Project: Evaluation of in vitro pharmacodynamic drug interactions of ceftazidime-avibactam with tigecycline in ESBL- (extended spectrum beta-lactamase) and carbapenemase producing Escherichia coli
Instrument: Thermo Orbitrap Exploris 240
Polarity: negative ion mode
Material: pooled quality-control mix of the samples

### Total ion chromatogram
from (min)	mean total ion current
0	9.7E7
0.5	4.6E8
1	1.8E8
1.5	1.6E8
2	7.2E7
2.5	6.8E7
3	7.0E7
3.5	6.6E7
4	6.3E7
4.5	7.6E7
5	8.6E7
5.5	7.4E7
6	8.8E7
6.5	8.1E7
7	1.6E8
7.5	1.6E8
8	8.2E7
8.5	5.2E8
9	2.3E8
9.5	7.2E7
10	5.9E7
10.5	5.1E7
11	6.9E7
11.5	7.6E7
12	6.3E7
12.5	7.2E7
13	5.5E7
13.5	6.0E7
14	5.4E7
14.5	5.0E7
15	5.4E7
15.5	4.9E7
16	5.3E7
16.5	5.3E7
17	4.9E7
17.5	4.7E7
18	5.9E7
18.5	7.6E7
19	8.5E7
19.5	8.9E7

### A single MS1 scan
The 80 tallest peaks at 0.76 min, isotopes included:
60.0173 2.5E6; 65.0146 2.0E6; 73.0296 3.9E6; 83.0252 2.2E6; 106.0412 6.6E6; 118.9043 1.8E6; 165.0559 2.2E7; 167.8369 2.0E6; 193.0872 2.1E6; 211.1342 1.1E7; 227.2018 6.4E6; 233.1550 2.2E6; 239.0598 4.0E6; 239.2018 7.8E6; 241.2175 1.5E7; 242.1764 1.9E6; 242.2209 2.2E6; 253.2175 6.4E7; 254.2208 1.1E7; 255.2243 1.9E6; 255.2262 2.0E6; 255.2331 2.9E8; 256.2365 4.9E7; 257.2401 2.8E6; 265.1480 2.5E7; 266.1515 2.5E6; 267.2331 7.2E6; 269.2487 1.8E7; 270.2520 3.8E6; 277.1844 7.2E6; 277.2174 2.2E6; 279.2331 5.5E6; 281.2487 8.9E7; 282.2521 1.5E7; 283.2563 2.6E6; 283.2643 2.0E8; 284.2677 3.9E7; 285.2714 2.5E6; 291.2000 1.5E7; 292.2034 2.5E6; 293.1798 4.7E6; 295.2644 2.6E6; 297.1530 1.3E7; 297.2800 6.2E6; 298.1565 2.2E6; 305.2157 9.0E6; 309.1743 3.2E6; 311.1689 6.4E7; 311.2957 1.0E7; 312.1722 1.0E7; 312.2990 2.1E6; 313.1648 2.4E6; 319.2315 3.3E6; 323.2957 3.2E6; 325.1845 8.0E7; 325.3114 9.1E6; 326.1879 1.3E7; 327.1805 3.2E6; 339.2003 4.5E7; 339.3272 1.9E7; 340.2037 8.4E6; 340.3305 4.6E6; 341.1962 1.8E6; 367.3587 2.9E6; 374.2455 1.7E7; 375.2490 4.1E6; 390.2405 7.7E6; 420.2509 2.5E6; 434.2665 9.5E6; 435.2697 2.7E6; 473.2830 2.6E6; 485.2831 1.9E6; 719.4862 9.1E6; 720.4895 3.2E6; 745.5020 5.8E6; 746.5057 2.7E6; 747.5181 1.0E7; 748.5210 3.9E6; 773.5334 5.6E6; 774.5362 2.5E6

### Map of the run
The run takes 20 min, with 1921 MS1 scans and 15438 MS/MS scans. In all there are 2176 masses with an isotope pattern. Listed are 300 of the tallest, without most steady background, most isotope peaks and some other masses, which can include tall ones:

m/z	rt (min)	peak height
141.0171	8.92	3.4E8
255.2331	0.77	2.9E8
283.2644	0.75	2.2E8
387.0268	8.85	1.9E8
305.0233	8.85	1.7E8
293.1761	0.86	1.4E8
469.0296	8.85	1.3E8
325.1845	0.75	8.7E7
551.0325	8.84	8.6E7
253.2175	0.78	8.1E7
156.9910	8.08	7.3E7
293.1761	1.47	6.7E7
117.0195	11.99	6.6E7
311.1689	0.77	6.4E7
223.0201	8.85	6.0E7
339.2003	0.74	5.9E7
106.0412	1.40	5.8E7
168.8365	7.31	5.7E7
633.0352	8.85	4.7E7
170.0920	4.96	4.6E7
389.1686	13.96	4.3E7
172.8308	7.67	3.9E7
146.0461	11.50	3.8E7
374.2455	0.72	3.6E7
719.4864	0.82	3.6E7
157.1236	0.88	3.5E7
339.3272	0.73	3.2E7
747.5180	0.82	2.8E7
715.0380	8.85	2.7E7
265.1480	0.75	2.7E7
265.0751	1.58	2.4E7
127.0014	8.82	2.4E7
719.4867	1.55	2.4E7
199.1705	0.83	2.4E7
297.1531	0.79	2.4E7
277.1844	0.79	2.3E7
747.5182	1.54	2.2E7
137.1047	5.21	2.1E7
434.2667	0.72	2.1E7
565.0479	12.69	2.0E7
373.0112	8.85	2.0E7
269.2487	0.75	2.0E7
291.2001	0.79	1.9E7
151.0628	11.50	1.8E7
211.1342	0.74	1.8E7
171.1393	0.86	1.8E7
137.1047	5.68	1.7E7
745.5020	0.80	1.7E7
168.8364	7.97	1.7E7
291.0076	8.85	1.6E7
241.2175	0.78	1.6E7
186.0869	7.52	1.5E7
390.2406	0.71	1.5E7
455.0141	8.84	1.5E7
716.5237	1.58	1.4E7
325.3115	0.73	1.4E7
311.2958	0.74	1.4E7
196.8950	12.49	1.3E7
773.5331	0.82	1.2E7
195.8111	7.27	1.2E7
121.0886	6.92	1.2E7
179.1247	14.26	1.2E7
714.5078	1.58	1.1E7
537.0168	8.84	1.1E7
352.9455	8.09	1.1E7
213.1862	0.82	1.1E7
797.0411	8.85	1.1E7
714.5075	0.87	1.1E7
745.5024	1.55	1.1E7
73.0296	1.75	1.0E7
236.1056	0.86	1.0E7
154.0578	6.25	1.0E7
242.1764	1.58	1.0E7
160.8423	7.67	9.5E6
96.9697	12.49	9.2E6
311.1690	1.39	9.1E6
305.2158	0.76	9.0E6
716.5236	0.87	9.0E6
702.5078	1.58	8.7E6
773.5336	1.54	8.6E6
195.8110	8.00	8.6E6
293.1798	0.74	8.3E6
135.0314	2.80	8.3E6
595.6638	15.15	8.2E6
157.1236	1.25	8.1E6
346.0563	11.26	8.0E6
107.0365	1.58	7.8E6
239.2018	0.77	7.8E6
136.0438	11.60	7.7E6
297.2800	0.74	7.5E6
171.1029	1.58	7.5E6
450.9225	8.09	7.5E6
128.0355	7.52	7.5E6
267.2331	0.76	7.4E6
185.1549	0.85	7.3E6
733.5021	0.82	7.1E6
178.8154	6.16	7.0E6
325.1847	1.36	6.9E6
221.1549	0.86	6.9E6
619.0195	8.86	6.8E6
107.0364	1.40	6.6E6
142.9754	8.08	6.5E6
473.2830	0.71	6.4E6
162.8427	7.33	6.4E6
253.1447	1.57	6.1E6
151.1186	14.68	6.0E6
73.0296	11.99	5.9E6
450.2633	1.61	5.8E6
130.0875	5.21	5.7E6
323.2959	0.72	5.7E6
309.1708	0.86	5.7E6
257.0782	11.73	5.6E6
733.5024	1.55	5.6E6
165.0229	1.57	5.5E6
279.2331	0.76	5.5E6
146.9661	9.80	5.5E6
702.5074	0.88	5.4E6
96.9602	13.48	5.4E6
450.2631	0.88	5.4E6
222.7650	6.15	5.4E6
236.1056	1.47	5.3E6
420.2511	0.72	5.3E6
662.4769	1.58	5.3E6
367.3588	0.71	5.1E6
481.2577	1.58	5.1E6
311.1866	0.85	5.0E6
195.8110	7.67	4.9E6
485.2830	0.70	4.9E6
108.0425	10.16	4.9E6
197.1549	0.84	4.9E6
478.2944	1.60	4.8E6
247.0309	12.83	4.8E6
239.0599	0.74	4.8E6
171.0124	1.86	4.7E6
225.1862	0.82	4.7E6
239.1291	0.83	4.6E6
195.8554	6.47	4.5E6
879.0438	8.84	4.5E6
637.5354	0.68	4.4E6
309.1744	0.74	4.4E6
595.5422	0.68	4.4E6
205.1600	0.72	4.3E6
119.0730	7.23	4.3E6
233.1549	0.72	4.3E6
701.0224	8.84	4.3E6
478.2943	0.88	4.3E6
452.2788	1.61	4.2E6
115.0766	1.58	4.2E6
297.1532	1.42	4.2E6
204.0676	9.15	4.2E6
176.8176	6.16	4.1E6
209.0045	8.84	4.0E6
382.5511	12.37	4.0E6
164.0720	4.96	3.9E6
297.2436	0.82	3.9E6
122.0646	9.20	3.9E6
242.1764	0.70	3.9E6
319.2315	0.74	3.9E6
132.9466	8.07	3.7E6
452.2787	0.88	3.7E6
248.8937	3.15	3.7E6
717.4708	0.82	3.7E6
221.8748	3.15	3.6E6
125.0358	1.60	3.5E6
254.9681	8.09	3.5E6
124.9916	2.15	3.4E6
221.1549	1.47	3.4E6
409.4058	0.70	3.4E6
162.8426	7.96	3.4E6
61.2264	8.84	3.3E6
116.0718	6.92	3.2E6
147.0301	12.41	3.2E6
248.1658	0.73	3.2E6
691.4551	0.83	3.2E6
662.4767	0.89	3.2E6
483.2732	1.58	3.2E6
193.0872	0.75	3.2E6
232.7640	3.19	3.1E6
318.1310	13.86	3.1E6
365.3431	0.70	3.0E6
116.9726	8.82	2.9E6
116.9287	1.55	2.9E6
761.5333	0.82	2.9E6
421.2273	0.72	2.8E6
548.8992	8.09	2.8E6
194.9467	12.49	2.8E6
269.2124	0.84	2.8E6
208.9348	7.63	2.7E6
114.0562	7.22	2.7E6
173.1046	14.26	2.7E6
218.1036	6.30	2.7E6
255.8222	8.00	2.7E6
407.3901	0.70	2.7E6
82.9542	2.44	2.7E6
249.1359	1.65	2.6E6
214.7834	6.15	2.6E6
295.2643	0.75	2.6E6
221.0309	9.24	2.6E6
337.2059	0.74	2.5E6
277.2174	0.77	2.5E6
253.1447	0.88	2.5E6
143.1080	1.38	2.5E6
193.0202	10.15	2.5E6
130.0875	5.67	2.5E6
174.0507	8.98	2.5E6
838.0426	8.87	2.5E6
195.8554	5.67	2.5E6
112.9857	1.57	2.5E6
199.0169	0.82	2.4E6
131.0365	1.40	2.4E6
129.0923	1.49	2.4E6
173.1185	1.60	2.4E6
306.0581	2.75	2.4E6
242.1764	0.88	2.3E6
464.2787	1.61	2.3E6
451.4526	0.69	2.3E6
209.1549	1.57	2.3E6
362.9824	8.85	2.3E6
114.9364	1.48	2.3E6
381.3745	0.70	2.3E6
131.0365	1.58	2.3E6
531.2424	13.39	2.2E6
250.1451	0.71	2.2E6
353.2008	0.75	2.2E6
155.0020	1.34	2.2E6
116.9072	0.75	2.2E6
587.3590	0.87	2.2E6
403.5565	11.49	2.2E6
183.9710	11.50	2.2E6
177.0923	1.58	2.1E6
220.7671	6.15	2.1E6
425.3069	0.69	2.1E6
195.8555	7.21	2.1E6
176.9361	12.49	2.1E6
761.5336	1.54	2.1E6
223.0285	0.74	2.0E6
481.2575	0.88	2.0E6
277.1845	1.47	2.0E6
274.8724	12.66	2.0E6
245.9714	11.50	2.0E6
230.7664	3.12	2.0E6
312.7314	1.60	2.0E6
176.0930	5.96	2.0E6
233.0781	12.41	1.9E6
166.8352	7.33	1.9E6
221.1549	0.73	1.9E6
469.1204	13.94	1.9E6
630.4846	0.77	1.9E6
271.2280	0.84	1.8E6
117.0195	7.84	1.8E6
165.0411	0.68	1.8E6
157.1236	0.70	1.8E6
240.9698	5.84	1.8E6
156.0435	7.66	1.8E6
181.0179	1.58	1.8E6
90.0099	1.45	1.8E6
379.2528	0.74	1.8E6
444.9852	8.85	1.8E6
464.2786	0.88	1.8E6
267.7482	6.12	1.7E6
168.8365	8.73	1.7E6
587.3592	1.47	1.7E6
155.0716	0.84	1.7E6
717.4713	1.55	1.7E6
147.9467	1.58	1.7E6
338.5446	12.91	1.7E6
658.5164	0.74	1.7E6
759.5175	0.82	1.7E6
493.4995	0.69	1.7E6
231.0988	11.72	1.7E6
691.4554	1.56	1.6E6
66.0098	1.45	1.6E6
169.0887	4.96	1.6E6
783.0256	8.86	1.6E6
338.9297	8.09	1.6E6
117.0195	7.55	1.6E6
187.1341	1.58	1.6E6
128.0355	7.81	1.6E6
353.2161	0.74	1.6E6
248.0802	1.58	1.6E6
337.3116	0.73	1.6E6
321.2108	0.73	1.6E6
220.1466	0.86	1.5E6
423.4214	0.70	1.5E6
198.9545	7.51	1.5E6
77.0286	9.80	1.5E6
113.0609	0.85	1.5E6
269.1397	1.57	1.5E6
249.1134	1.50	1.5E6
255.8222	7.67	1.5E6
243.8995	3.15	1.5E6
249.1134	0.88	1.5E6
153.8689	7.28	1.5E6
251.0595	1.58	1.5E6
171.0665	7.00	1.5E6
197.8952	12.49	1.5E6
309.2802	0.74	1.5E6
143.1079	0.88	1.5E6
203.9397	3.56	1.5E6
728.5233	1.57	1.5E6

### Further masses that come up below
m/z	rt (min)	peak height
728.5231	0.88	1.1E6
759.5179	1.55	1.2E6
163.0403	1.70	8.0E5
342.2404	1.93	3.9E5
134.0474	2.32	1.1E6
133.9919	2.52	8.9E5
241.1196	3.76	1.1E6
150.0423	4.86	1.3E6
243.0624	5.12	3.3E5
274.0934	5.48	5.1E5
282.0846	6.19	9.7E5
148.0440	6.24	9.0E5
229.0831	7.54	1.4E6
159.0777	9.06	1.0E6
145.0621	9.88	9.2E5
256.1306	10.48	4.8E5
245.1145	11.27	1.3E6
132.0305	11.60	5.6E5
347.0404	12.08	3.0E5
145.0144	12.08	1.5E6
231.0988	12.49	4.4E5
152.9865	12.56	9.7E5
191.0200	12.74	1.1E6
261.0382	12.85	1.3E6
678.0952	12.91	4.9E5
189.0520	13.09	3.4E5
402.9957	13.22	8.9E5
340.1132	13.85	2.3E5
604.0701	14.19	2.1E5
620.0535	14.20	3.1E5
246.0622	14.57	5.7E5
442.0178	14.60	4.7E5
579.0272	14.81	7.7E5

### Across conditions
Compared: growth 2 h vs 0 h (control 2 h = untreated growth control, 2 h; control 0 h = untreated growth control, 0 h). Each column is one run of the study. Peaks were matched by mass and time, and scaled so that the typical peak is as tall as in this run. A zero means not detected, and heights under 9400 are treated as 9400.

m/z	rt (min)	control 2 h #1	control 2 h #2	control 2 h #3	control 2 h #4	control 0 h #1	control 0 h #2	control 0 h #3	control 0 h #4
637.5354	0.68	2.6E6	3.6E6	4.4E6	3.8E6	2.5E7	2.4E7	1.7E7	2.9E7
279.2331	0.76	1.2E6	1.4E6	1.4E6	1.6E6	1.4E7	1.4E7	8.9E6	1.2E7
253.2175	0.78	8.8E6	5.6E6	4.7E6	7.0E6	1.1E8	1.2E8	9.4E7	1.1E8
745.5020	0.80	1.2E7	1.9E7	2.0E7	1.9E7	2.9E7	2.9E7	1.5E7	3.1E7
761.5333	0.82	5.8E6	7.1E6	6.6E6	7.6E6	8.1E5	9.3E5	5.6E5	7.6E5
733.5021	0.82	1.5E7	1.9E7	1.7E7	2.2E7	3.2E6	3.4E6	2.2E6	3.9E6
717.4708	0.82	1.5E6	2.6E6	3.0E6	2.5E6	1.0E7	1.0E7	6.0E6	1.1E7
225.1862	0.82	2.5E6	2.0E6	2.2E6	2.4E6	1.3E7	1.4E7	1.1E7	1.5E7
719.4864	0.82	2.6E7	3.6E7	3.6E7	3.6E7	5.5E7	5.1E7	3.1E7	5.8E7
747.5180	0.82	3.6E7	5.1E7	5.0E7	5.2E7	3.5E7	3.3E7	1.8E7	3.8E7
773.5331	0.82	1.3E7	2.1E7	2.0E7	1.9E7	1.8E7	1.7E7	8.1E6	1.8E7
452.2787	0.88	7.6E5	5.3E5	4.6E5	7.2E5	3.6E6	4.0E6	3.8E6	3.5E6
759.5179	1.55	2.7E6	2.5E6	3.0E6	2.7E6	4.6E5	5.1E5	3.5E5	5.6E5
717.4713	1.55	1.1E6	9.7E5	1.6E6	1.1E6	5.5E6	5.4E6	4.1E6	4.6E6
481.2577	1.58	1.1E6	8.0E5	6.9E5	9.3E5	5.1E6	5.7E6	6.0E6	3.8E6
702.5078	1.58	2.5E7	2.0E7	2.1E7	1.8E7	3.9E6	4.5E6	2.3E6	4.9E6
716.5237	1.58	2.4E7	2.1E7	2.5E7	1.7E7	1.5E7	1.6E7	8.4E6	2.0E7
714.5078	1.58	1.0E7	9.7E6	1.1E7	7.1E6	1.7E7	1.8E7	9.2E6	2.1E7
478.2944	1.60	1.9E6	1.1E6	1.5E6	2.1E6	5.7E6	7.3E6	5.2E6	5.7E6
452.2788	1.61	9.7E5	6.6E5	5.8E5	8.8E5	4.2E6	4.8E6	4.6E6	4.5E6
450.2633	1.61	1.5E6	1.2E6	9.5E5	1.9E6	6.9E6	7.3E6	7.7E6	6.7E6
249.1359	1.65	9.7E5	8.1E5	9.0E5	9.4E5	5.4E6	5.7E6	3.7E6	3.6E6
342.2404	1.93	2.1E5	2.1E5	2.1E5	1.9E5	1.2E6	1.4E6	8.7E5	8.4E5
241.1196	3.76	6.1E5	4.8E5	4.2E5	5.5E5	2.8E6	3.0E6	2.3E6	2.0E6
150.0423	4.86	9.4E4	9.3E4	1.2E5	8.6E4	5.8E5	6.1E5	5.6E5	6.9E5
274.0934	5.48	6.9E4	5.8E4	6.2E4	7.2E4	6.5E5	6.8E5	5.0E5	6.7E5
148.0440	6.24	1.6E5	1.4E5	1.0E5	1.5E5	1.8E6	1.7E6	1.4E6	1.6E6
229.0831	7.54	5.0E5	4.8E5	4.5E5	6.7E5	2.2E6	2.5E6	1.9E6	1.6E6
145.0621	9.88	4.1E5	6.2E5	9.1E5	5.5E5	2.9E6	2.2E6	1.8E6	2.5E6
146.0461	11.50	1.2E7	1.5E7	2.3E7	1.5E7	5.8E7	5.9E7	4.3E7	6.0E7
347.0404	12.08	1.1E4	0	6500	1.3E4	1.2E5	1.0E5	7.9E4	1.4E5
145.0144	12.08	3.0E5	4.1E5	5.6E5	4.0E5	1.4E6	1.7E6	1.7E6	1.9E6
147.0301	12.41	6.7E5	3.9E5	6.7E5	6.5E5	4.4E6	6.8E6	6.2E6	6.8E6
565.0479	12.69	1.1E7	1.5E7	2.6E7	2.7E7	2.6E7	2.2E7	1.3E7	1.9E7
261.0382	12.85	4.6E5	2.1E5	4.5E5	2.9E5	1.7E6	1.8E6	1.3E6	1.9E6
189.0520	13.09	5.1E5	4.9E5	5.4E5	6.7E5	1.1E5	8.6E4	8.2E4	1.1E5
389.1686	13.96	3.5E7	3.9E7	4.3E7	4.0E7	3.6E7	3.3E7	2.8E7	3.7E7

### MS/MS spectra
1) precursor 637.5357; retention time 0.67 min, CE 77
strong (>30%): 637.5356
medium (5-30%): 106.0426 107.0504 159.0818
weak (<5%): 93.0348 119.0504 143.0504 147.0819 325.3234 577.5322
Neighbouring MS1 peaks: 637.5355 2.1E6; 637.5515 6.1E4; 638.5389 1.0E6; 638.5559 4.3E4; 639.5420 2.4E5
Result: Likely 2-octaprenylphenol, CC(C)=CCCC(C)=CCCC(C)=CCCC(C)=CCCC(C)=CCCC(C)=CCCC(C)=CCCC(C)=CCc1ccccc1O (C46H70O, [M-H]-). Estimated probability 0.72. Class: Prenol lipids.
Assigned peaks: 106.0426 C7H6O-• | 107.0504 C7H7O- (*Cc1ccccc1O) | 119.0504 C8H7O- | 143.0504 C10H7O- | 147.0819 C10H11O- (*C(C)=CCc1ccccc1O) | 159.0818 C11H11O- (*CC(C)=CCc1ccccc1O) | 637.5356 precursor
Ranked candidates for C46H70O [M-H]-: 2-octaprenylphenol, CC(C)=CCCC(C)=CCCC(C)=CCCC(C)=CCCC(C)=CCCC(C)=CCCC(C)=CCCC(C)=CCc1ccccc1O, p=72% | not listed, p=28%

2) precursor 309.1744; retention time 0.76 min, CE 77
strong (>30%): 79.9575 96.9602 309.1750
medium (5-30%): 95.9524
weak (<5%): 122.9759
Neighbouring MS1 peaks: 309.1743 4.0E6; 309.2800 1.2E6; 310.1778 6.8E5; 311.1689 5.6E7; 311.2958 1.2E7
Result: [M-H]- of C14H30O5S; probably C12-ae1s (tentative), CCCCCCCCCCCCOCCOS(=O)(=O)O or a near isomer. Estimated probability 0.80.
Assigned peaks: 96.9602 HO4S- | 309.1750 precursor

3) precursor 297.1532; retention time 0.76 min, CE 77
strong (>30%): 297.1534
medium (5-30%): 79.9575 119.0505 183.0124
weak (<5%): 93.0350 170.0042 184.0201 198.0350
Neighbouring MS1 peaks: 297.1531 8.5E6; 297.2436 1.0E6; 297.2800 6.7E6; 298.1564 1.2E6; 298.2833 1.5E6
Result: [M-H]- of C16H26O3S; a weak lead is 4-decan-3-ylbenzenesulfonic acid, CCCCCCCC(CC)c1ccc(S(=O)(=O)O)cc1 or something close to it. Estimated probability 0.51.
Assigned peaks: 119.0505 C8H7O- | 183.0124 C8H7O3S- | 297.1534 precursor
Ranked candidates for C16H26O3S [M-H]-: 4-decan-3-ylbenzenesulfonic acid, CCCCCCCC(CC)c1ccc(S(=O)(=O)O)cc1, p=26% | 4-decan-5-ylbenzenesulfonic acid, CCCCCC(CCCC)c1ccc(S(=O)(=O)O)cc1, p=13% | C10-LAS, CCCCCCC(CCC)c1ccc(S(=O)(=O)O)cc1, p=10% | 4-decan-2-ylbenzenesulfonic acid, CCCCCCCCC(C)c1ccc(S(=O)(=O)O)cc1, p=9% | not listed, p=42%

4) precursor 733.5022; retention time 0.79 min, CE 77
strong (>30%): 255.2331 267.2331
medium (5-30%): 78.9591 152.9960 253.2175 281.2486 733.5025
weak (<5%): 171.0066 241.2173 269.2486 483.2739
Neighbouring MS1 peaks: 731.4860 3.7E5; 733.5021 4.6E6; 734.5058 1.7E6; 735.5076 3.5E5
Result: The fragments point to phosphatidylglycerol (or its isomer BMP): PG 16:0_17:1, C39H75O10P, [M-H]-.
Assigned peaks: 78.9591 O3P- | 152.9960 C3H6O5P- | 253.2175 C16H29O2- | 255.2331 C16H31O2- | 267.2331 C17H31O2- | 281.2486 C18H33O2- | 733.5025 precursor

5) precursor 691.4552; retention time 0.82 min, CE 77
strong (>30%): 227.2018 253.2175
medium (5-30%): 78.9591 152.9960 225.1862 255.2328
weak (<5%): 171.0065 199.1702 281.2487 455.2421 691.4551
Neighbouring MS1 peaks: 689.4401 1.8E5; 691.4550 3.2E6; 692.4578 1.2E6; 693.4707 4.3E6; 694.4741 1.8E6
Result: The fragments point to phosphatidylglycerol (or its isomer BMP): PG 14:0_16:1, C36H69O10P, [M-H]-. Chain lengths come from the fragments; sn-positions and double-bond positions are open.
Assigned peaks: 78.9591 O3P- | 152.9960 C3H6O5P- | 171.0065 C3H8O6P- | 225.1862 C14H25O2- | 227.2018 C14H27O2- | 253.2175 C16H29O2- | 255.2328 C16H31O2- | 281.2487 C18H33O2- | 691.4551 precursor

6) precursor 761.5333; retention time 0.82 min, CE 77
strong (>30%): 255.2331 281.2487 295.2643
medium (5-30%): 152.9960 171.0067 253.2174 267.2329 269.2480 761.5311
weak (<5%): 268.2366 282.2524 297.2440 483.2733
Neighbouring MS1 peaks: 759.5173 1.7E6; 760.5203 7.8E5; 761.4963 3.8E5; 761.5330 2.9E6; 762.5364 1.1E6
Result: The fragments point to phosphatidylglycerol (or its isomer BMP): PG 16:0_19:1, C41H79O10P, [M-H]-.
Assigned peaks: 152.9960 C3H6O5P- | 171.0067 C3H8O6P- | 253.2174 C16H29O2- | 255.2331 C16H31O2- | 267.2329 C17H31O2- | 269.2480 C17H33O2- | 281.2487 C18H33O2- | 295.2643 C19H35O2- | 761.5311 precursor

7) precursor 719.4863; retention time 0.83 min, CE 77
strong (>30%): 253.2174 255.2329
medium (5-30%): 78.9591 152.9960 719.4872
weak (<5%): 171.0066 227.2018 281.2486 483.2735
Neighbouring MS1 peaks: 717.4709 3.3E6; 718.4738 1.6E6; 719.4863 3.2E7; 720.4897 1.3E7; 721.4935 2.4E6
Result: Level 3: PG 16:0_16:1 | C38H73O10P | [M-H]-.
Assigned peaks: 78.9591 O3P- | 152.9960 C3H6O5P- | 253.2174 C16H29O2- | 255.2329 C16H31O2- | 281.2486 C18H33O2- | 719.4872 precursor

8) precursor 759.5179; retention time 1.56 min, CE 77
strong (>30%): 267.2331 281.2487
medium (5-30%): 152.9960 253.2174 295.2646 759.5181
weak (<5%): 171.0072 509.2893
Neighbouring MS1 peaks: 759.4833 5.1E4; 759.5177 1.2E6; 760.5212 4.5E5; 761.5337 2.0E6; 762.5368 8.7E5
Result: Level 3: PG 17:1_18:1 | C41H77O10P | [M-H]-.
Assigned peaks: 152.9960 C3H6O5P- | 171.0072 C3H8O6P- | 253.2174 C16H29O2- | 267.2331 C17H31O2- | 281.2487 C18H33O2- | 295.2646 C19H35O2- | 759.5181 precursor

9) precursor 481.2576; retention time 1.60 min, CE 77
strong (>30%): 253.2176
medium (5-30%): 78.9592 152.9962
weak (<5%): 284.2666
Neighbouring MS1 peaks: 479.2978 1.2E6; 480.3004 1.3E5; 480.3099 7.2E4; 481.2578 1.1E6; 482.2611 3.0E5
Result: Level 3: LPG 16:1 | C22H43O9P | [M-H]-. Double-bond position and branching are not determined.
Assigned peaks: 78.9592 O3P- | 152.9962 C3H6O5P- | 253.2176 C16H29O2-

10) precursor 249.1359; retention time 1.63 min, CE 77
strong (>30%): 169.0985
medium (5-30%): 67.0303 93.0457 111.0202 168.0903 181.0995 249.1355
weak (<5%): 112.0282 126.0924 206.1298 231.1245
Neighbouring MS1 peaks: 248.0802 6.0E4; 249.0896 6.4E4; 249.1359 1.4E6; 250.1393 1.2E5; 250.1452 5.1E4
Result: [M-H]- of C12H18N4O2; a weak lead is Cyclo(histidyl-leucyl), CC(C)CC1NC(=O)C(Cc2cnc[nH]2)NC1=O or something close to it. Estimated probability 0.67.
Assigned peaks: 67.0303 C3H3N2- | 93.0457 C5H5N2- | 111.0202 C4H3N2O2- | 169.0985 C8H13N2O2- loss of C4H4N2 | 206.1298 C11H16N3O- loss of HNCO | 249.1355 precursor

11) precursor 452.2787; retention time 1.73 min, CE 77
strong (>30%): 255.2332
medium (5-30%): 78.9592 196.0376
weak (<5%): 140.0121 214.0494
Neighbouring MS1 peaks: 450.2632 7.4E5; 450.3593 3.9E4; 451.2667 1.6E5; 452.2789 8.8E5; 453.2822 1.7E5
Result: Fragments are those of a lysophosphatidylethanolamine. Mass fits LPE 16:0, C21H44NO7P, as [M-H]-. The spectrum gives chain length, not branching or attachment site.
Assigned peaks: 78.9592 O3P- | 140.0121 C2H7NO4P- | 196.0376 C5H11NO5P- | 255.2332 C16H31O2-

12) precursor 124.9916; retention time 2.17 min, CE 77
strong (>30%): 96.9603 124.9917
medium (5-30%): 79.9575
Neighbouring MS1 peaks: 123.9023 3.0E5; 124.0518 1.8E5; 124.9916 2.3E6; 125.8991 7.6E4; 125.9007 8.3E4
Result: Likely Ethyl sulfate, CCOS(=O)(=O)O (C2H6O4S, [M-H]-). Estimated probability 0.80.
Assigned peaks: 96.9603 HO4S- hydrogen sulfate | 124.9917 precursor
Ranked candidates for C2H6O4S [M-H]-: Ethyl sulfate, CCOS(=O)(=O)O, p=80% | not listed, p=20%

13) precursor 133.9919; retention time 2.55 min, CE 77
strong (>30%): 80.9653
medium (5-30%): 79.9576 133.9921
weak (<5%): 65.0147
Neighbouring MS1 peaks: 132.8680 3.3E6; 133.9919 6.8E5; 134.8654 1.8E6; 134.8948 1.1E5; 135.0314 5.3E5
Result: Likely 2-cyanoethanesulfonic acid, N#CCCS(=O)(=O)O (C3H5NO3S, [M-H]-). Estimated probability 0.78.
Assigned peaks: 80.9653 HO3S- loss of C3H3N | 133.9921 precursor
Ranked candidates for C3H5NO3S [M-H]-: 2-cyanoethanesulfonic acid, N#CCCS(=O)(=O)O, p=78% | not listed, p=22%

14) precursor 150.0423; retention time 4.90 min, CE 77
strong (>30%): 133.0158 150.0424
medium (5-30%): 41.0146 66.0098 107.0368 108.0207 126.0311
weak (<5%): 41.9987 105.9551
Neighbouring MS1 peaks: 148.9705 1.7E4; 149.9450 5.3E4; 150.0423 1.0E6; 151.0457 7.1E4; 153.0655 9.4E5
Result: [M-H]- of guanine (C5H5N5O); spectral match. c1nc2[nH]c(N)nc(=O)c2[nH]1.
Assigned peaks: 107.0368 C4H3N4- loss of HNCO | 108.0207 C4H2N3O- loss of CH2N2 | 150.0424 precursor

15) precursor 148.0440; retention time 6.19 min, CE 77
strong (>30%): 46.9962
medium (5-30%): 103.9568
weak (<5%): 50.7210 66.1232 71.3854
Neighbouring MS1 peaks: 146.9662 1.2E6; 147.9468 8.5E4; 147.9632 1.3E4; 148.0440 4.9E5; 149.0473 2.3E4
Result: Methionine, CSCCC(N)C(=O)O; C5H11NO2S, [M-H]-. No standard was run. Estimated probability 0.90.
Assigned peaks: 46.9962 CH3S-
Ranked candidates for C5H11NO2S [M-H]-: Methionine, CSCCC(N)C(=O)O, p=90% | not listed, p=10%

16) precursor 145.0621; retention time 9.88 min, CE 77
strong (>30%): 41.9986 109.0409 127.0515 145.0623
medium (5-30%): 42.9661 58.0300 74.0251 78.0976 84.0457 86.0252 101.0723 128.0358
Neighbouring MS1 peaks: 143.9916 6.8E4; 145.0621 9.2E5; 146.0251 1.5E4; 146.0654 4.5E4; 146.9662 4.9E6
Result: Neutral formula C5H10N2O3 ([M-H]-); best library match Glutamine, SMILES C(CC(=N)O)C(N)C(=O)O. The spectrum does not separate it from Ala-gly (CC(N)C(O)=NCC(=O)O).
Assigned peaks: 41.9986 CNO- | 58.0300 C2H4NO- loss of C3H5NO2 | 74.0251 C2H4NO2- loss of C3H5NO | 84.0457 C4H6NO- loss of CH3NO2 | 86.0252 C3H4NO2- loss of C2H5NO | 101.0723 C4H9N2O- loss of CO2 | 109.0409 C5H5N2O- loss of 2 H2O | 127.0515 C5H7N2O2- loss of H2O | 128.0358 C5H6NO3- loss of NH3 | 145.0623 precursor

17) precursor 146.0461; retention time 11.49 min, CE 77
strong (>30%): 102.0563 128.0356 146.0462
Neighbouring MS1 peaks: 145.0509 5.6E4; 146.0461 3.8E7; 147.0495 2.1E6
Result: glutamic acid, NC(CCC(=O)O)C(=O)O; C5H9NO4, [M-H]-. No standard was run. Estimated probability 0.96.
Assigned peaks: 102.0563 C4H8NO2- loss of CO2 | 128.0356 C5H6NO3- loss of H2O | 146.0462 precursor
Ranked candidates for C5H9NO4 [M-H]-: glutamic acid, NC(CCC(=O)O)C(=O)O, p=96% | not listed, p=4%

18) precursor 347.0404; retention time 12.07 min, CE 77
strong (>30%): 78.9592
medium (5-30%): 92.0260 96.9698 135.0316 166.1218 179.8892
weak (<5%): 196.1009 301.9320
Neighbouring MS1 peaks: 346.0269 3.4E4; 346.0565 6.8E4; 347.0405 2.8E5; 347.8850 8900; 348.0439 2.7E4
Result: Inosine-5'-monophosphate, O=c1nc[nH]c2c1ncn2C1OC(COP(=O)(O)O)C(O)C1O; C10H13N4O8P, [M-H]-. No standard was run. Estimated probability 0.90.
Assigned peaks: 78.9592 O3P- metaphosphate | 92.0260 C4H2N3- | 96.9698 H2O4P- dihydrogen phosphate | 135.0316 C5H3N4O- (*n1cnc2c(=O)nc[nH]c21)
Ranked candidates for C10H13N4O8P [M-H]-: Inosine-5'-monophosphate, O=c1nc[nH]c2c1ncn2C1OC(COP(=O)(O)O)C(O)C1O, p=90% | not listed, p=10%

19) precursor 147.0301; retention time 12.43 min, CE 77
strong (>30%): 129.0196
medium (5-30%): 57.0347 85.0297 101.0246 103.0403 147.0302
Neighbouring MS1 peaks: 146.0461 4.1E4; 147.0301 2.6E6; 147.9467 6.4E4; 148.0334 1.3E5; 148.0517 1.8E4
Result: [M-H]- of 2-Hydroxyglutaric acid (C5H8O5); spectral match. O=C(O)CCC(O)C(=O)O Could also be 3-Hydroxyglutaric acid (O=C(O)CC(O)CC(=O)O).
Assigned peaks: 57.0347 C3H5O- loss of C2H2O4 | 85.0297 C4H5O2- loss of CH2O3 | 101.0246 C4H5O3- loss of CH2O2 | 103.0403 C4H7O3- loss of CO2 | 129.0196 C5H5O4- loss of H2O | 147.0302 precursor

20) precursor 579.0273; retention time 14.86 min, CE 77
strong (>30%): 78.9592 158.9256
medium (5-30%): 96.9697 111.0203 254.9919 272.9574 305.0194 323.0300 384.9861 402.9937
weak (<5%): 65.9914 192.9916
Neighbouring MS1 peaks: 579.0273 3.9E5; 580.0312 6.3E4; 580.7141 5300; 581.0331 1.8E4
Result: C15H22N2O18P2, seen as [M-H]-. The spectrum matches Uridine 5'-diphosphoglucuronic acid, O=C(O)C1OC(OP(=O)(O)OP(=O)(O)OCC2OC(n3ccc(O)nc3=O)C(O)C2O)C(O)C(O)C1O (MSI level 2). A positional isomer or stereoisomer could give the same spectrum.
Assigned peaks: 78.9592 O3P- | 96.9697 H2O4P- | 111.0203 C4H3N2O2- | 192.9916 C5H6O6P- | 254.9919 C6H8O9P- | 272.9574 C5H7O9P2- | 305.0194 C7H15O9P2-

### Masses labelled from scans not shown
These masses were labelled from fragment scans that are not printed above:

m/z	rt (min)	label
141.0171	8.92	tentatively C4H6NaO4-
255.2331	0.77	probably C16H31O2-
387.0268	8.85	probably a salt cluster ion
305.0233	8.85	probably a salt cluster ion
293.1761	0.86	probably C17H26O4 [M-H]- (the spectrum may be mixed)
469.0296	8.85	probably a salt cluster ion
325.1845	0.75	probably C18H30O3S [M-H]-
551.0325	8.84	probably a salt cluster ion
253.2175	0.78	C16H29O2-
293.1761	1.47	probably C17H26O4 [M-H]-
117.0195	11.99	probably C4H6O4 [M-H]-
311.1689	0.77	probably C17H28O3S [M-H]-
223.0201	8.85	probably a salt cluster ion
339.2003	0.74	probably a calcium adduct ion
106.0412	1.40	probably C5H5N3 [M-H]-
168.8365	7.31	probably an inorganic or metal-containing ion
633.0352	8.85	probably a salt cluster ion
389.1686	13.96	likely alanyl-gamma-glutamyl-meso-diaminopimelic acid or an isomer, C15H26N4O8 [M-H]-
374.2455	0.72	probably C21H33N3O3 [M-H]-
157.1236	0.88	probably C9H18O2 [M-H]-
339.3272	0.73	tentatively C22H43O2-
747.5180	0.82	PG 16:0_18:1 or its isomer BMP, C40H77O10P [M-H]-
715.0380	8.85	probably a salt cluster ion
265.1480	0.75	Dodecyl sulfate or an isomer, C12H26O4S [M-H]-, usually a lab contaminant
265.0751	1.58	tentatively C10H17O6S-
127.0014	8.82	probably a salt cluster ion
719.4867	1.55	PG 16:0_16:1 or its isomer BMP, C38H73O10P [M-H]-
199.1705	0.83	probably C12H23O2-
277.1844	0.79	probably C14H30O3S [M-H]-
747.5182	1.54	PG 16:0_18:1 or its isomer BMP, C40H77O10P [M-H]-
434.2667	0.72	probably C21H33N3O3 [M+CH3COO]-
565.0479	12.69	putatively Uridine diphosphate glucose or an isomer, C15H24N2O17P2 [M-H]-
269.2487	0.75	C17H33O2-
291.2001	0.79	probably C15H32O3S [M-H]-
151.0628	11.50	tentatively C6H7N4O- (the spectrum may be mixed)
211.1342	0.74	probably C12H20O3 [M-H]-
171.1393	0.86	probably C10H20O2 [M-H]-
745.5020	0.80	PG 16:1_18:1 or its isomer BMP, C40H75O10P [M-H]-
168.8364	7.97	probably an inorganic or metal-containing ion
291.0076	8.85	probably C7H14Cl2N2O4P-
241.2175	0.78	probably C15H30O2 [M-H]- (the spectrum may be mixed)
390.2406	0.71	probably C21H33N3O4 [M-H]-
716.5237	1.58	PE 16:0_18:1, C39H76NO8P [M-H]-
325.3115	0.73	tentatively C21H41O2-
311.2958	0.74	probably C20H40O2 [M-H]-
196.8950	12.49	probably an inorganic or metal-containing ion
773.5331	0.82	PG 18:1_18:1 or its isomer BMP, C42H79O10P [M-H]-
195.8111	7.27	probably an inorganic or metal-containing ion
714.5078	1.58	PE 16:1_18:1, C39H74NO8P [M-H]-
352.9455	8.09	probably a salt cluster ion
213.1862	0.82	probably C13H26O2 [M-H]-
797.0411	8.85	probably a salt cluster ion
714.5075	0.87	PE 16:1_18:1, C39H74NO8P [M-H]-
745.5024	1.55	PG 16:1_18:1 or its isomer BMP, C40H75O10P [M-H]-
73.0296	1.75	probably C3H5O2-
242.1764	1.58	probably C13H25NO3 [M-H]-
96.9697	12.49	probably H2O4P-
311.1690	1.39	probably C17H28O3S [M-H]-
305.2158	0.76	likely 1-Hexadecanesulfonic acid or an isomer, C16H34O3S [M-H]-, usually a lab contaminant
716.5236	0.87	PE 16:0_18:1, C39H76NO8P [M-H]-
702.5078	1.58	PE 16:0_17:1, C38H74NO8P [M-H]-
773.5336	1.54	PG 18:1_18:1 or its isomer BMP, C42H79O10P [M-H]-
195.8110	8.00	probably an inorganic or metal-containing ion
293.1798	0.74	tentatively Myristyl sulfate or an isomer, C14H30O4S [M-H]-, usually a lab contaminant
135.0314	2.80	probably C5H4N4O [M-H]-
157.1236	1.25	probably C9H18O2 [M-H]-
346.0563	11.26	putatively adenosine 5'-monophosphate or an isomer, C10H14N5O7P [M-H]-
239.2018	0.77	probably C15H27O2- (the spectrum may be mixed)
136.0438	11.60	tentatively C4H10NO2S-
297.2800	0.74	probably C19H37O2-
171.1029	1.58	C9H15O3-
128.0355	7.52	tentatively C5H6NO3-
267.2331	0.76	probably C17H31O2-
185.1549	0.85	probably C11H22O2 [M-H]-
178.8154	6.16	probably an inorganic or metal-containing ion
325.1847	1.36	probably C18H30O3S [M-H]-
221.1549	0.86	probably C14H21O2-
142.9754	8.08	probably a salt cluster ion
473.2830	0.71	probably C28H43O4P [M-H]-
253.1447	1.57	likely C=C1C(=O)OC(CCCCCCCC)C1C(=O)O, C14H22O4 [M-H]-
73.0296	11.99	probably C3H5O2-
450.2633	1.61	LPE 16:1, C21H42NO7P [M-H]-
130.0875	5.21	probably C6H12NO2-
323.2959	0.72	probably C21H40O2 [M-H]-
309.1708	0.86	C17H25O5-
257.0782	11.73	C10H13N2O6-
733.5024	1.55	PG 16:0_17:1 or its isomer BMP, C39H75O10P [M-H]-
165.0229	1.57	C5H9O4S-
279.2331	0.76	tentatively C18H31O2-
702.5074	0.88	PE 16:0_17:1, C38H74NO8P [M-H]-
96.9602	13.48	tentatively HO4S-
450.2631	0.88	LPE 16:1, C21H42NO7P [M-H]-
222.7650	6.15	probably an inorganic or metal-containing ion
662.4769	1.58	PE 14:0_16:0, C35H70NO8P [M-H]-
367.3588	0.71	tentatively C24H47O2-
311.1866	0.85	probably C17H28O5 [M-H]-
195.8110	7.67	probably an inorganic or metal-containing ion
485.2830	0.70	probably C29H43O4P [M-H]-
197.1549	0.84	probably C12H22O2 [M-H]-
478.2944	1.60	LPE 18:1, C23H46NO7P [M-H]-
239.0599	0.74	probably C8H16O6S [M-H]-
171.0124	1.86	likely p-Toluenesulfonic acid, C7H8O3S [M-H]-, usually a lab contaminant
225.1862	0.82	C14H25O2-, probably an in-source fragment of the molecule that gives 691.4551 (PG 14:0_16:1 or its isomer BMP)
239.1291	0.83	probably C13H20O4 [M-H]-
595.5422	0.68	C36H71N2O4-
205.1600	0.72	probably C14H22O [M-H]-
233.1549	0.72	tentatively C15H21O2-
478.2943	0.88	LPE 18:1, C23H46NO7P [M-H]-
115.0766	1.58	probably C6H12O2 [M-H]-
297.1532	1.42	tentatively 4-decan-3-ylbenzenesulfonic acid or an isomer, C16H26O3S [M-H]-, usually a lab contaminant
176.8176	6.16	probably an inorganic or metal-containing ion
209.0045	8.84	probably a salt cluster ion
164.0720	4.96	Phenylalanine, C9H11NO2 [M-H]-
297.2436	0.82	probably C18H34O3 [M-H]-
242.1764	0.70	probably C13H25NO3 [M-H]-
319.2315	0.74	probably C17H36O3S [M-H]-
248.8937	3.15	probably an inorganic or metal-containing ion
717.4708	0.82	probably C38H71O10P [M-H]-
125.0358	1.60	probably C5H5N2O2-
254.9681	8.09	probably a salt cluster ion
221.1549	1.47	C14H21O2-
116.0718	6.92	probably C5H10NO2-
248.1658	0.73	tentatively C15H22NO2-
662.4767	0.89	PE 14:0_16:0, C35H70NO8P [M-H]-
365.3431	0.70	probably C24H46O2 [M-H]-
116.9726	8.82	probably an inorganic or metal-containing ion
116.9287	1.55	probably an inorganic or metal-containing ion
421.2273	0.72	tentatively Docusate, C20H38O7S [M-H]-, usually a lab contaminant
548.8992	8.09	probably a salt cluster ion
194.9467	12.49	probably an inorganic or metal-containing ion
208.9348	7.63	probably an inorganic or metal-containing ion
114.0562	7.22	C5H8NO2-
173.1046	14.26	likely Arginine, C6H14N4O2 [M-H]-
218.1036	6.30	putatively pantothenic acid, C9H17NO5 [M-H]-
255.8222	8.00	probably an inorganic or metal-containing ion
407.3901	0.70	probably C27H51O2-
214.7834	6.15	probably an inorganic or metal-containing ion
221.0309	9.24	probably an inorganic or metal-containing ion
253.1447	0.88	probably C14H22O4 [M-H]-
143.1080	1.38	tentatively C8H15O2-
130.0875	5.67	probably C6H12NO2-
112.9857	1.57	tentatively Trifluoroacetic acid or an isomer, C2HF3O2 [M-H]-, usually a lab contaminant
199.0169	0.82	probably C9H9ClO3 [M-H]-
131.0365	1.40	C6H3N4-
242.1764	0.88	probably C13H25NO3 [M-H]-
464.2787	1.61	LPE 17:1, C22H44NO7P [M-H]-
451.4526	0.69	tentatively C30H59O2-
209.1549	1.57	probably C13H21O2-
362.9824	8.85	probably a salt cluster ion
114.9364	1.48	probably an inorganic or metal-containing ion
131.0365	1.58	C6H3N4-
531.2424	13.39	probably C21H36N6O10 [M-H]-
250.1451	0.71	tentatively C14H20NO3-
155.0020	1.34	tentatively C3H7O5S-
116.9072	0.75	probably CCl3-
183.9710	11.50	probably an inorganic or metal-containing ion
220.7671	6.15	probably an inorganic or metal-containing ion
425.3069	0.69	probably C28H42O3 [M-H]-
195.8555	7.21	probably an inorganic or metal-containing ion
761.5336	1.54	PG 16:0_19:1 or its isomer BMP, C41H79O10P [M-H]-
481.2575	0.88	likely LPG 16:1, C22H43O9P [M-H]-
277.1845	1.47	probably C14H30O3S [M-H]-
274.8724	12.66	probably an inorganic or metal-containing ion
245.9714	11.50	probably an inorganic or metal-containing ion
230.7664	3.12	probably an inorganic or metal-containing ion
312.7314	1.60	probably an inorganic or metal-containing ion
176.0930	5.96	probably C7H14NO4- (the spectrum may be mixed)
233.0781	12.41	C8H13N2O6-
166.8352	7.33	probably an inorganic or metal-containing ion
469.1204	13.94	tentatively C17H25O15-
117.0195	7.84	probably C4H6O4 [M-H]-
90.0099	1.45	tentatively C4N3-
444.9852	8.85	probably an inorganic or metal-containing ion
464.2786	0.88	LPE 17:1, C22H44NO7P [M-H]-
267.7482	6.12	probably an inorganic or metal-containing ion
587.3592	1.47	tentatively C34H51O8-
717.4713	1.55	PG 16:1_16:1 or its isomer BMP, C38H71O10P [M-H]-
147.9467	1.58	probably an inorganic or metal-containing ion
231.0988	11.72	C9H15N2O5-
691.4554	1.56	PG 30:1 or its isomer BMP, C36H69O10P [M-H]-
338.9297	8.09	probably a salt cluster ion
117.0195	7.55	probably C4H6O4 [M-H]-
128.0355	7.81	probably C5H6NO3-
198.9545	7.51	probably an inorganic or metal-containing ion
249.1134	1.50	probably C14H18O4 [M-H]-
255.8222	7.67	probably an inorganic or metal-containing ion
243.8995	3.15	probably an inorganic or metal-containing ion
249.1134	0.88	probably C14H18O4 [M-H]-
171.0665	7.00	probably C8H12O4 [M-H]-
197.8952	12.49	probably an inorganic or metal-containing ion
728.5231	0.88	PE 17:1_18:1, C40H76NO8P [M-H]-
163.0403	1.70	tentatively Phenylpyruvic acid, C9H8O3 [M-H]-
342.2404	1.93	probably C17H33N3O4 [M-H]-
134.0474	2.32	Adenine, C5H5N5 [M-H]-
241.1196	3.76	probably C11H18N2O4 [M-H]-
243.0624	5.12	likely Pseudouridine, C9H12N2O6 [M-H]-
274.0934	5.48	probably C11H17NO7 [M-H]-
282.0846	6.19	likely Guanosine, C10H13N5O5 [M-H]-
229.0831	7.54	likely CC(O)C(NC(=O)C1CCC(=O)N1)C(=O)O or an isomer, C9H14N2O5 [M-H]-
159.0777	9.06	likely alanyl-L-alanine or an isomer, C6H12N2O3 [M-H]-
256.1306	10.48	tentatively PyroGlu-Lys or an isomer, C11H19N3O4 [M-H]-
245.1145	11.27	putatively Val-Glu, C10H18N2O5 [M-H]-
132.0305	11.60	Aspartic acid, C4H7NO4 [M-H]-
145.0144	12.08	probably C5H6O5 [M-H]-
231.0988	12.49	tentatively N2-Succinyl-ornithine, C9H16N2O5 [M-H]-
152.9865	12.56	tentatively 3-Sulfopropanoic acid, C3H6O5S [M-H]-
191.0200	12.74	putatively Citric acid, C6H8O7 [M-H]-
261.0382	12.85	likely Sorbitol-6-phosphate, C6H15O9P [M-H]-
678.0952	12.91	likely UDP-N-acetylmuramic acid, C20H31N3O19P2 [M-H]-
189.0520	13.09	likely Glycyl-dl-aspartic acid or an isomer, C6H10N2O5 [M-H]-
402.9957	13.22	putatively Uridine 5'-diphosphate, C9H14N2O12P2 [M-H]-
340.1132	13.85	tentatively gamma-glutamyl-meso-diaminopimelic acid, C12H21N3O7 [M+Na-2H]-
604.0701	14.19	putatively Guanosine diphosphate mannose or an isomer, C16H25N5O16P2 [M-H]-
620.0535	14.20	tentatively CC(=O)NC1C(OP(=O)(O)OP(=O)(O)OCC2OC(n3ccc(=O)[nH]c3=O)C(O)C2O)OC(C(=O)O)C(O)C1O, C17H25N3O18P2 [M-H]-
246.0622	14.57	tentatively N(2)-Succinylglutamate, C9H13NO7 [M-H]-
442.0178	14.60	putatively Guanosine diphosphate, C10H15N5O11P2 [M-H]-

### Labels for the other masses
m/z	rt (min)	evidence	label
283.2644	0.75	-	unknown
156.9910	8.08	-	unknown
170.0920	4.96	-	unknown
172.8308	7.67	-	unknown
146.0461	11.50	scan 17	glutamic acid, C5H9NO4 [M-H]-
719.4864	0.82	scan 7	PG 16:0_16:1 or its isomer BMP, C38H73O10P [M-H]-
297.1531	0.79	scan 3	tentatively 4-decan-3-ylbenzenesulfonic acid or an isomer, C16H26O3S [M-H]-, usually a lab contaminant
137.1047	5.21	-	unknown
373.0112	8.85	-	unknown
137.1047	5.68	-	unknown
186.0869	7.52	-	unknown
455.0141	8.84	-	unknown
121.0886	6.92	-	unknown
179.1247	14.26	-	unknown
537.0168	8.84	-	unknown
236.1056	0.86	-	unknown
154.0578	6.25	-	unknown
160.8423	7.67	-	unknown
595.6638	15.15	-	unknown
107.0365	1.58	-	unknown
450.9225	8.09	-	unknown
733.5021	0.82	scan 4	PG 16:0_17:1 or its isomer BMP, C39H75O10P [M-H]-
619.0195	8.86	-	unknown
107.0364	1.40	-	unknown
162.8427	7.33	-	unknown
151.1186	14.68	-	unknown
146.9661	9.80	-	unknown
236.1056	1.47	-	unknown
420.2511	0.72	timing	probably [M+HCOO]- of the molecule that gives 374.2455 (C21H33N3O3)
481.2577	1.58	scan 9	LPG 16:1, C22H43O9P [M-H]-
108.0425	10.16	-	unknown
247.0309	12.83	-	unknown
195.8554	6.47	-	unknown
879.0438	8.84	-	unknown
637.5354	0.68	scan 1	likely 2-octaprenylphenol, C46H70O [M-H]-
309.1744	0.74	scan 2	likely C12-ae1s (tentative) or an isomer, C14H30O5S [M-H]-, usually a lab contaminant
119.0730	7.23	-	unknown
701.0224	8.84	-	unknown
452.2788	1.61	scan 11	LPE 16:0, C21H44NO7P [M-H]-
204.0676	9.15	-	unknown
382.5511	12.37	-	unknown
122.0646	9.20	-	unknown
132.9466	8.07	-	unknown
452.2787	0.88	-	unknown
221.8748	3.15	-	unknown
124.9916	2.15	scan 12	likely Ethyl sulfate, C2H6O4S [M-H]-
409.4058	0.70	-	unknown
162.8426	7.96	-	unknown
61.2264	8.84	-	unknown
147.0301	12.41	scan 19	putatively 2-Hydroxyglutaric acid or an isomer, C5H8O5 [M-H]-
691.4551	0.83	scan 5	PG 14:0_16:1 or its isomer BMP, C36H69O10P [M-H]-
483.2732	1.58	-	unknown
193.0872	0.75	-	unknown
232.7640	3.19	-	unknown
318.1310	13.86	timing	probably [M-H]- of the molecule that gives 340.1132 (tentatively gamma-glutamyl-meso-diaminopimelic acid)
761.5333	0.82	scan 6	PG 16:0_19:1 or its isomer BMP, C41H79O10P [M-H]-
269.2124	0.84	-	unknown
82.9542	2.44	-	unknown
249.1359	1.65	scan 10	tentatively Cyclo(histidyl-leucyl) or an isomer, C12H18N4O2 [M-H]-
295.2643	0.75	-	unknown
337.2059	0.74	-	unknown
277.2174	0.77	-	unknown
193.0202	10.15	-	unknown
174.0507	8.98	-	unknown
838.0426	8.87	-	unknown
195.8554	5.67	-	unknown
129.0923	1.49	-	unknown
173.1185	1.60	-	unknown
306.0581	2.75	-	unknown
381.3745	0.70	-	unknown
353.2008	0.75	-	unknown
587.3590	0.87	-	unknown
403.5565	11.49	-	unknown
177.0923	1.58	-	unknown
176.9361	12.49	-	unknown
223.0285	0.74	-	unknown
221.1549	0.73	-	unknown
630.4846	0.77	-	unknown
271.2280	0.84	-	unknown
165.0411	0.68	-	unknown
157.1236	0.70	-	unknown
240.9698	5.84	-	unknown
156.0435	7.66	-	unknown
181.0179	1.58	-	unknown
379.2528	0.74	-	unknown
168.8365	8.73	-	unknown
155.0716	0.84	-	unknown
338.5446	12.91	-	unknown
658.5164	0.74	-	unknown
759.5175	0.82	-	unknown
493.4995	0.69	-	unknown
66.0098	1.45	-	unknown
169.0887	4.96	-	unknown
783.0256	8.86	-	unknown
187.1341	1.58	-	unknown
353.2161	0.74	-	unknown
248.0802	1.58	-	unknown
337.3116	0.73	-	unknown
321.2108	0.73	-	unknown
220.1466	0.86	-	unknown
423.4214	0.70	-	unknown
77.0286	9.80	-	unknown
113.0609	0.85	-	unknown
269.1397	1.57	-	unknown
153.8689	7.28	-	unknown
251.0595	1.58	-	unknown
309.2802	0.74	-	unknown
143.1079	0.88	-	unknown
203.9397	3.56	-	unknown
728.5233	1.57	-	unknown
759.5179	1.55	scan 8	PG 17:1_18:1 or its isomer BMP, C41H77O10P [M-H]-
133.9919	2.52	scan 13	likely 2-cyanoethanesulfonic acid, C3H5NO3S [M-H]-
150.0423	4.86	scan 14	putatively guanine, C5H5N5O [M-H]-
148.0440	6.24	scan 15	Methionine, C5H11NO2S [M-H]-
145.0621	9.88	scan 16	putatively Glutamine or an isomer, C5H10N2O3 [M-H]-
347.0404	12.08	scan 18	Inosine-5'-monophosphate, C10H13N4O8P [M-H]-
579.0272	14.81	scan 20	putatively Uridine 5'-diphosphoglucuronic acid or an isomer, C15H22N2O18P2 [M-H]-

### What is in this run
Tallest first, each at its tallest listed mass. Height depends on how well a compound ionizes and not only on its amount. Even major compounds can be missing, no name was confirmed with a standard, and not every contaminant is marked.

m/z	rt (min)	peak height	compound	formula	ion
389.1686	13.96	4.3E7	likely alanyl-gamma-glutamyl-meso-diaminopimelic acid or an isomer	C15H26N4O8	[M-H]-
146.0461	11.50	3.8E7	glutamic acid	C5H9NO4	[M-H]-
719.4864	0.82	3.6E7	PG 16:0_16:1 or its isomer BMP	C38H73O10P	[M-H]-
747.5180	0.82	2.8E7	PG 16:0_18:1 or its isomer BMP	C40H77O10P	[M-H]-
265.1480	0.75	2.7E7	Dodecyl sulfate or an isomer, usually a lab contaminant	C12H26O4S	[M-H]-
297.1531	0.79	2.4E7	tentatively 4-decan-3-ylbenzenesulfonic acid or an isomer, usually a lab contaminant	C16H26O3S	[M-H]-
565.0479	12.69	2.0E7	putatively Uridine diphosphate glucose or an isomer	C15H24N2O17P2	[M-H]-
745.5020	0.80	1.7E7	PG 16:1_18:1 or its isomer BMP	C40H75O10P	[M-H]-
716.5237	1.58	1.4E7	PE 16:0_18:1	C39H76NO8P	[M-H]-
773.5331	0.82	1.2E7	PG 18:1_18:1 or its isomer BMP	C42H79O10P	[M-H]-
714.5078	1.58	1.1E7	PE 16:1_18:1	C39H74NO8P	[M-H]-
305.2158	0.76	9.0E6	likely 1-Hexadecanesulfonic acid or an isomer, usually a lab contaminant	C16H34O3S	[M-H]-
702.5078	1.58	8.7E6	PE 16:0_17:1	C38H74NO8P	[M-H]-
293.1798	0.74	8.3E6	tentatively Myristyl sulfate or an isomer, usually a lab contaminant	C14H30O4S	[M-H]-
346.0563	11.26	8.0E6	putatively adenosine 5'-monophosphate or an isomer	C10H14N5O7P	[M-H]-
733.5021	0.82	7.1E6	PG 16:0_17:1 or its isomer BMP	C39H75O10P	[M-H]-
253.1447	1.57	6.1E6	likely C=C1C(=O)OC(CCCCCCCC)C1C(=O)O	C14H22O4	[M-H]-
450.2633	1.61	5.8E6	LPE 16:1	C21H42NO7P	[M-H]-
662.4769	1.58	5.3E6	PE 14:0_16:0	C35H70NO8P	[M-H]-
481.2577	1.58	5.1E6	LPG 16:1	C22H43O9P	[M-H]-
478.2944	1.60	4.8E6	LPE 18:1	C23H46NO7P	[M-H]-
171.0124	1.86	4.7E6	likely p-Toluenesulfonic acid, usually a lab contaminant	C7H8O3S	[M-H]-
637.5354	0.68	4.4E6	likely 2-octaprenylphenol	C46H70O	[M-H]-
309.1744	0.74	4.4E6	likely C12-ae1s (tentative) or an isomer, usually a lab contaminant	C14H30O5S	[M-H]-
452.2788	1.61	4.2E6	LPE 16:0	C21H44NO7P	[M-H]-
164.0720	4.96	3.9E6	Phenylalanine	C9H11NO2	[M-H]-
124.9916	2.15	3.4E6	likely Ethyl sulfate	C2H6O4S	[M-H]-
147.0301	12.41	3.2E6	putatively 2-Hydroxyglutaric acid or an isomer	C5H8O5	[M-H]-
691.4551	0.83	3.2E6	PG 14:0_16:1 or its isomer BMP	C36H69O10P	[M-H]-
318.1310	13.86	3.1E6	tentatively gamma-glutamyl-meso-diaminopimelic acid	C12H21N3O7	probably [M-H]-
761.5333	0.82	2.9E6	PG 16:0_19:1 or its isomer BMP	C41H79O10P	[M-H]-
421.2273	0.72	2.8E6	tentatively Docusate, usually a lab contaminant	C20H38O7S	[M-H]-
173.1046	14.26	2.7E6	likely Arginine	C6H14N4O2	[M-H]-
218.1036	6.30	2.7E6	putatively pantothenic acid	C9H17NO5	[M-H]-
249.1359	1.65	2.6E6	tentatively Cyclo(histidyl-leucyl) or an isomer	C12H18N4O2	[M-H]-
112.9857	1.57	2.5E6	tentatively Trifluoroacetic acid or an isomer, usually a lab contaminant	C2HF3O2	[M-H]-
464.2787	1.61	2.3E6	LPE 17:1	C22H44NO7P	[M-H]-
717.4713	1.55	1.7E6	PG 16:1_16:1 or its isomer BMP	C38H71O10P	[M-H]-
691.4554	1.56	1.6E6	PG 30:1 or its isomer BMP	C36H69O10P	[M-H]-
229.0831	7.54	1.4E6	likely CC(O)C(NC(=O)C1CCC(=O)N1)C(=O)O or an isomer	C9H14N2O5	[M-H]-
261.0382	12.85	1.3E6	likely Sorbitol-6-phosphate	C6H15O9P	[M-H]-
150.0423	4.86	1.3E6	putatively guanine	C5H5N5O	[M-H]-
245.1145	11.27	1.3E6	putatively Val-Glu	C10H18N2O5	[M-H]-
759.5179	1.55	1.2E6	PG 17:1_18:1 or its isomer BMP	C41H77O10P	[M-H]-
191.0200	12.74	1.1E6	putatively Citric acid	C6H8O7	[M-H]-
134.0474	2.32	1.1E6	Adenine	C5H5N5	[M-H]-
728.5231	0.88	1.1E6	PE 17:1_18:1	C40H76NO8P	[M-H]-
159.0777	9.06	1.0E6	likely alanyl-L-alanine or an isomer	C6H12N2O3	[M-H]-
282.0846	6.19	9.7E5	likely Guanosine	C10H13N5O5	[M-H]-
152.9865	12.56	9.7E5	tentatively 3-Sulfopropanoic acid	C3H6O5S	[M-H]-
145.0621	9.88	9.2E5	putatively Glutamine or an isomer	C5H10N2O3	[M-H]-
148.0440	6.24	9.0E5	Methionine	C5H11NO2S	[M-H]-
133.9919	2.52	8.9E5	likely 2-cyanoethanesulfonic acid	C3H5NO3S	[M-H]-
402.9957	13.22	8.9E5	putatively Uridine 5'-diphosphate	C9H14N2O12P2	[M-H]-
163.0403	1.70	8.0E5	tentatively Phenylpyruvic acid	C9H8O3	[M-H]-
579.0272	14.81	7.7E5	putatively Uridine 5'-diphosphoglucuronic acid or an isomer	C15H22N2O18P2	[M-H]-
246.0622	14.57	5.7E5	tentatively N(2)-Succinylglutamate	C9H13NO7	[M-H]-
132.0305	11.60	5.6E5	Aspartic acid	C4H7NO4	[M-H]-
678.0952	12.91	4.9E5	likely UDP-N-acetylmuramic acid	C20H31N3O19P2	[M-H]-
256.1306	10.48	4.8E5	tentatively PyroGlu-Lys or an isomer	C11H19N3O4	[M-H]-
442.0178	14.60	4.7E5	putatively Guanosine diphosphate	C10H15N5O11P2	[M-H]-
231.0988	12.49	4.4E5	tentatively N2-Succinyl-ornithine	C9H16N2O5	[M-H]-
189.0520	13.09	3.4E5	likely Glycyl-dl-aspartic acid or an isomer	C6H10N2O5	[M-H]-
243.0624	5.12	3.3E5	likely Pseudouridine	C9H12N2O6	[M-H]-
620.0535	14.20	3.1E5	tentatively CC(=O)NC1C(OP(=O)(O)OP(=O)(O)OCC2OC(n3ccc(=O)[nH]c3=O)C(O)C2O)OC(C(=O)O)C(O)C1O	C17H25N3O18P2	[M-H]-
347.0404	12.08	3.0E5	Inosine-5'-monophosphate	C10H13N4O8P	[M-H]-
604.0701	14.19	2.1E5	putatively Guanosine diphosphate mannose or an isomer	C16H25N5O16P2	[M-H]-

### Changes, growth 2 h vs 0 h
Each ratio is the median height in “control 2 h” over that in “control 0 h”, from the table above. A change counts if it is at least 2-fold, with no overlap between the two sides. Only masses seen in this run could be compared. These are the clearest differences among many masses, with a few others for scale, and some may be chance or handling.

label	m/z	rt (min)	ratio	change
PG 16:0_19:1 or its isomer BMP, C41H79O10P [M-H]-	761.5333	0.82	8.7	higher in control 2 h
PG 17:1_18:1 or its isomer BMP, C41H77O10P [M-H]-	759.5179	1.55	5.6	higher in control 2 h
PG 16:0_17:1 or its isomer BMP, C39H75O10P [M-H]-	733.5021	0.82	5.5	higher in control 2 h
likely Glycyl-dl-aspartic acid or an isomer, C6H10N2O5 [M-H]-	189.0520	13.09	5.4	higher in control 2 h
PE 16:0_17:1, C38H74NO8P [M-H]-	702.5078	1.58	4.9	higher in control 2 h
PG 16:0_18:1 or its isomer BMP, C40H77O10P [M-H]-	747.5180	0.82	1.49	no clear change
PE 16:0_18:1, C39H76NO8P [M-H]-	716.5237	1.58	1.45	no clear change
likely alanyl-gamma-glutamyl-meso-diaminopimelic acid or an isomer, C15H26N4O8 [M-H]-	389.1686	13.96	1.1	no clear change
PG 18:1_18:1 or its isomer BMP, C42H79O10P [M-H]-	773.5331	0.82	1.1	no clear change
putatively Uridine diphosphate glucose or an isomer, C15H24N2O17P2 [M-H]-	565.0479	12.69	1	no clear change
PG 16:0_16:1 or its isomer BMP, C38H73O10P [M-H]-	719.4864	0.82	0.68	no clear change
PG 16:1_18:1 or its isomer BMP, C40H75O10P [M-H]-	745.5020	0.80	0.66	no clear change
PE 16:1_18:1, C39H74NO8P [M-H]-	714.5078	1.58	0.56	no clear change
LPE 18:1, C23H46NO7P [M-H]-	478.2944	1.60	0.3	lower in control 2 h
glutamic acid, C5H9NO4 [M-H]-	146.0461	11.50	0.26	lower in control 2 h
probably C38H71O10P [M-H]-	717.4708	0.82	0.26	lower in control 2 h
putatively Glutamine or an isomer, C5H10N2O3 [M-H]-	145.0621	9.88	0.249	lower in control 2 h
likely CC(O)C(NC(=O)C1CCC(=O)N1)C(=O)O or an isomer, C9H14N2O5 [M-H]-	229.0831	7.54	0.24	lower in control 2 h
probably C5H6O5 [M-H]-	145.0144	12.08	0.24	lower in control 2 h
PG 16:1_16:1 or its isomer BMP, C38H71O10P [M-H]-	717.4713	1.55	0.22	lower in control 2 h
likely Sorbitol-6-phosphate, C6H15O9P [M-H]-	261.0382	12.85	0.21	lower in control 2 h
probably C17H33N3O4 [M-H]-	342.2404	1.93	0.2	lower in control 2 h
tentatively Cyclo(histidyl-leucyl) or an isomer, C12H18N4O2 [M-H]-	249.1359	1.65	0.2	lower in control 2 h
probably C11H18N2O4 [M-H]-	241.1196	3.76	0.2	lower in control 2 h
LPE 16:1, C21H42NO7P [M-H]-	450.2633	1.61	0.19	lower in control 2 h
C14H25O2-, probably an in-source fragment of the molecule that gives 691.4551 (PG 14:0_16:1 or its isomer BMP)	225.1862	0.82	0.17	lower in control 2 h
LPE 16:0, C21H44NO7P [M-H]-	452.2788	1.61	0.17	lower in control 2 h
unknown	452.2787	0.88	0.17	lower in control 2 h
LPG 16:1, C22H43O9P [M-H]-	481.2577	1.58	0.16	lower in control 2 h
putatively guanine, C5H5N5O [M-H]-	150.0423	4.86	0.16	lower in control 2 h
likely 2-octaprenylphenol, C46H70O [M-H]-	637.5354	0.68	0.15	lower in control 2 h
tentatively C18H31O2-	279.2331	0.76	0.11	lower in control 2 h
putatively 2-Hydroxyglutaric acid or an isomer, C5H8O5 [M-H]-	147.0301	12.41	0.1	lower in control 2 h
probably C11H17NO7 [M-H]-	274.0934	5.48	0.099	lower in control 2 h
Inosine-5'-monophosphate, C10H13N4O8P [M-H]-	347.0404	12.08	under 0.093	lower in control 2 h
Methionine, C5H11NO2S [M-H]-	148.0440	6.24	0.088	lower in control 2 h
C16H29O2-	253.2175	0.78	0.057	lower in control 2 h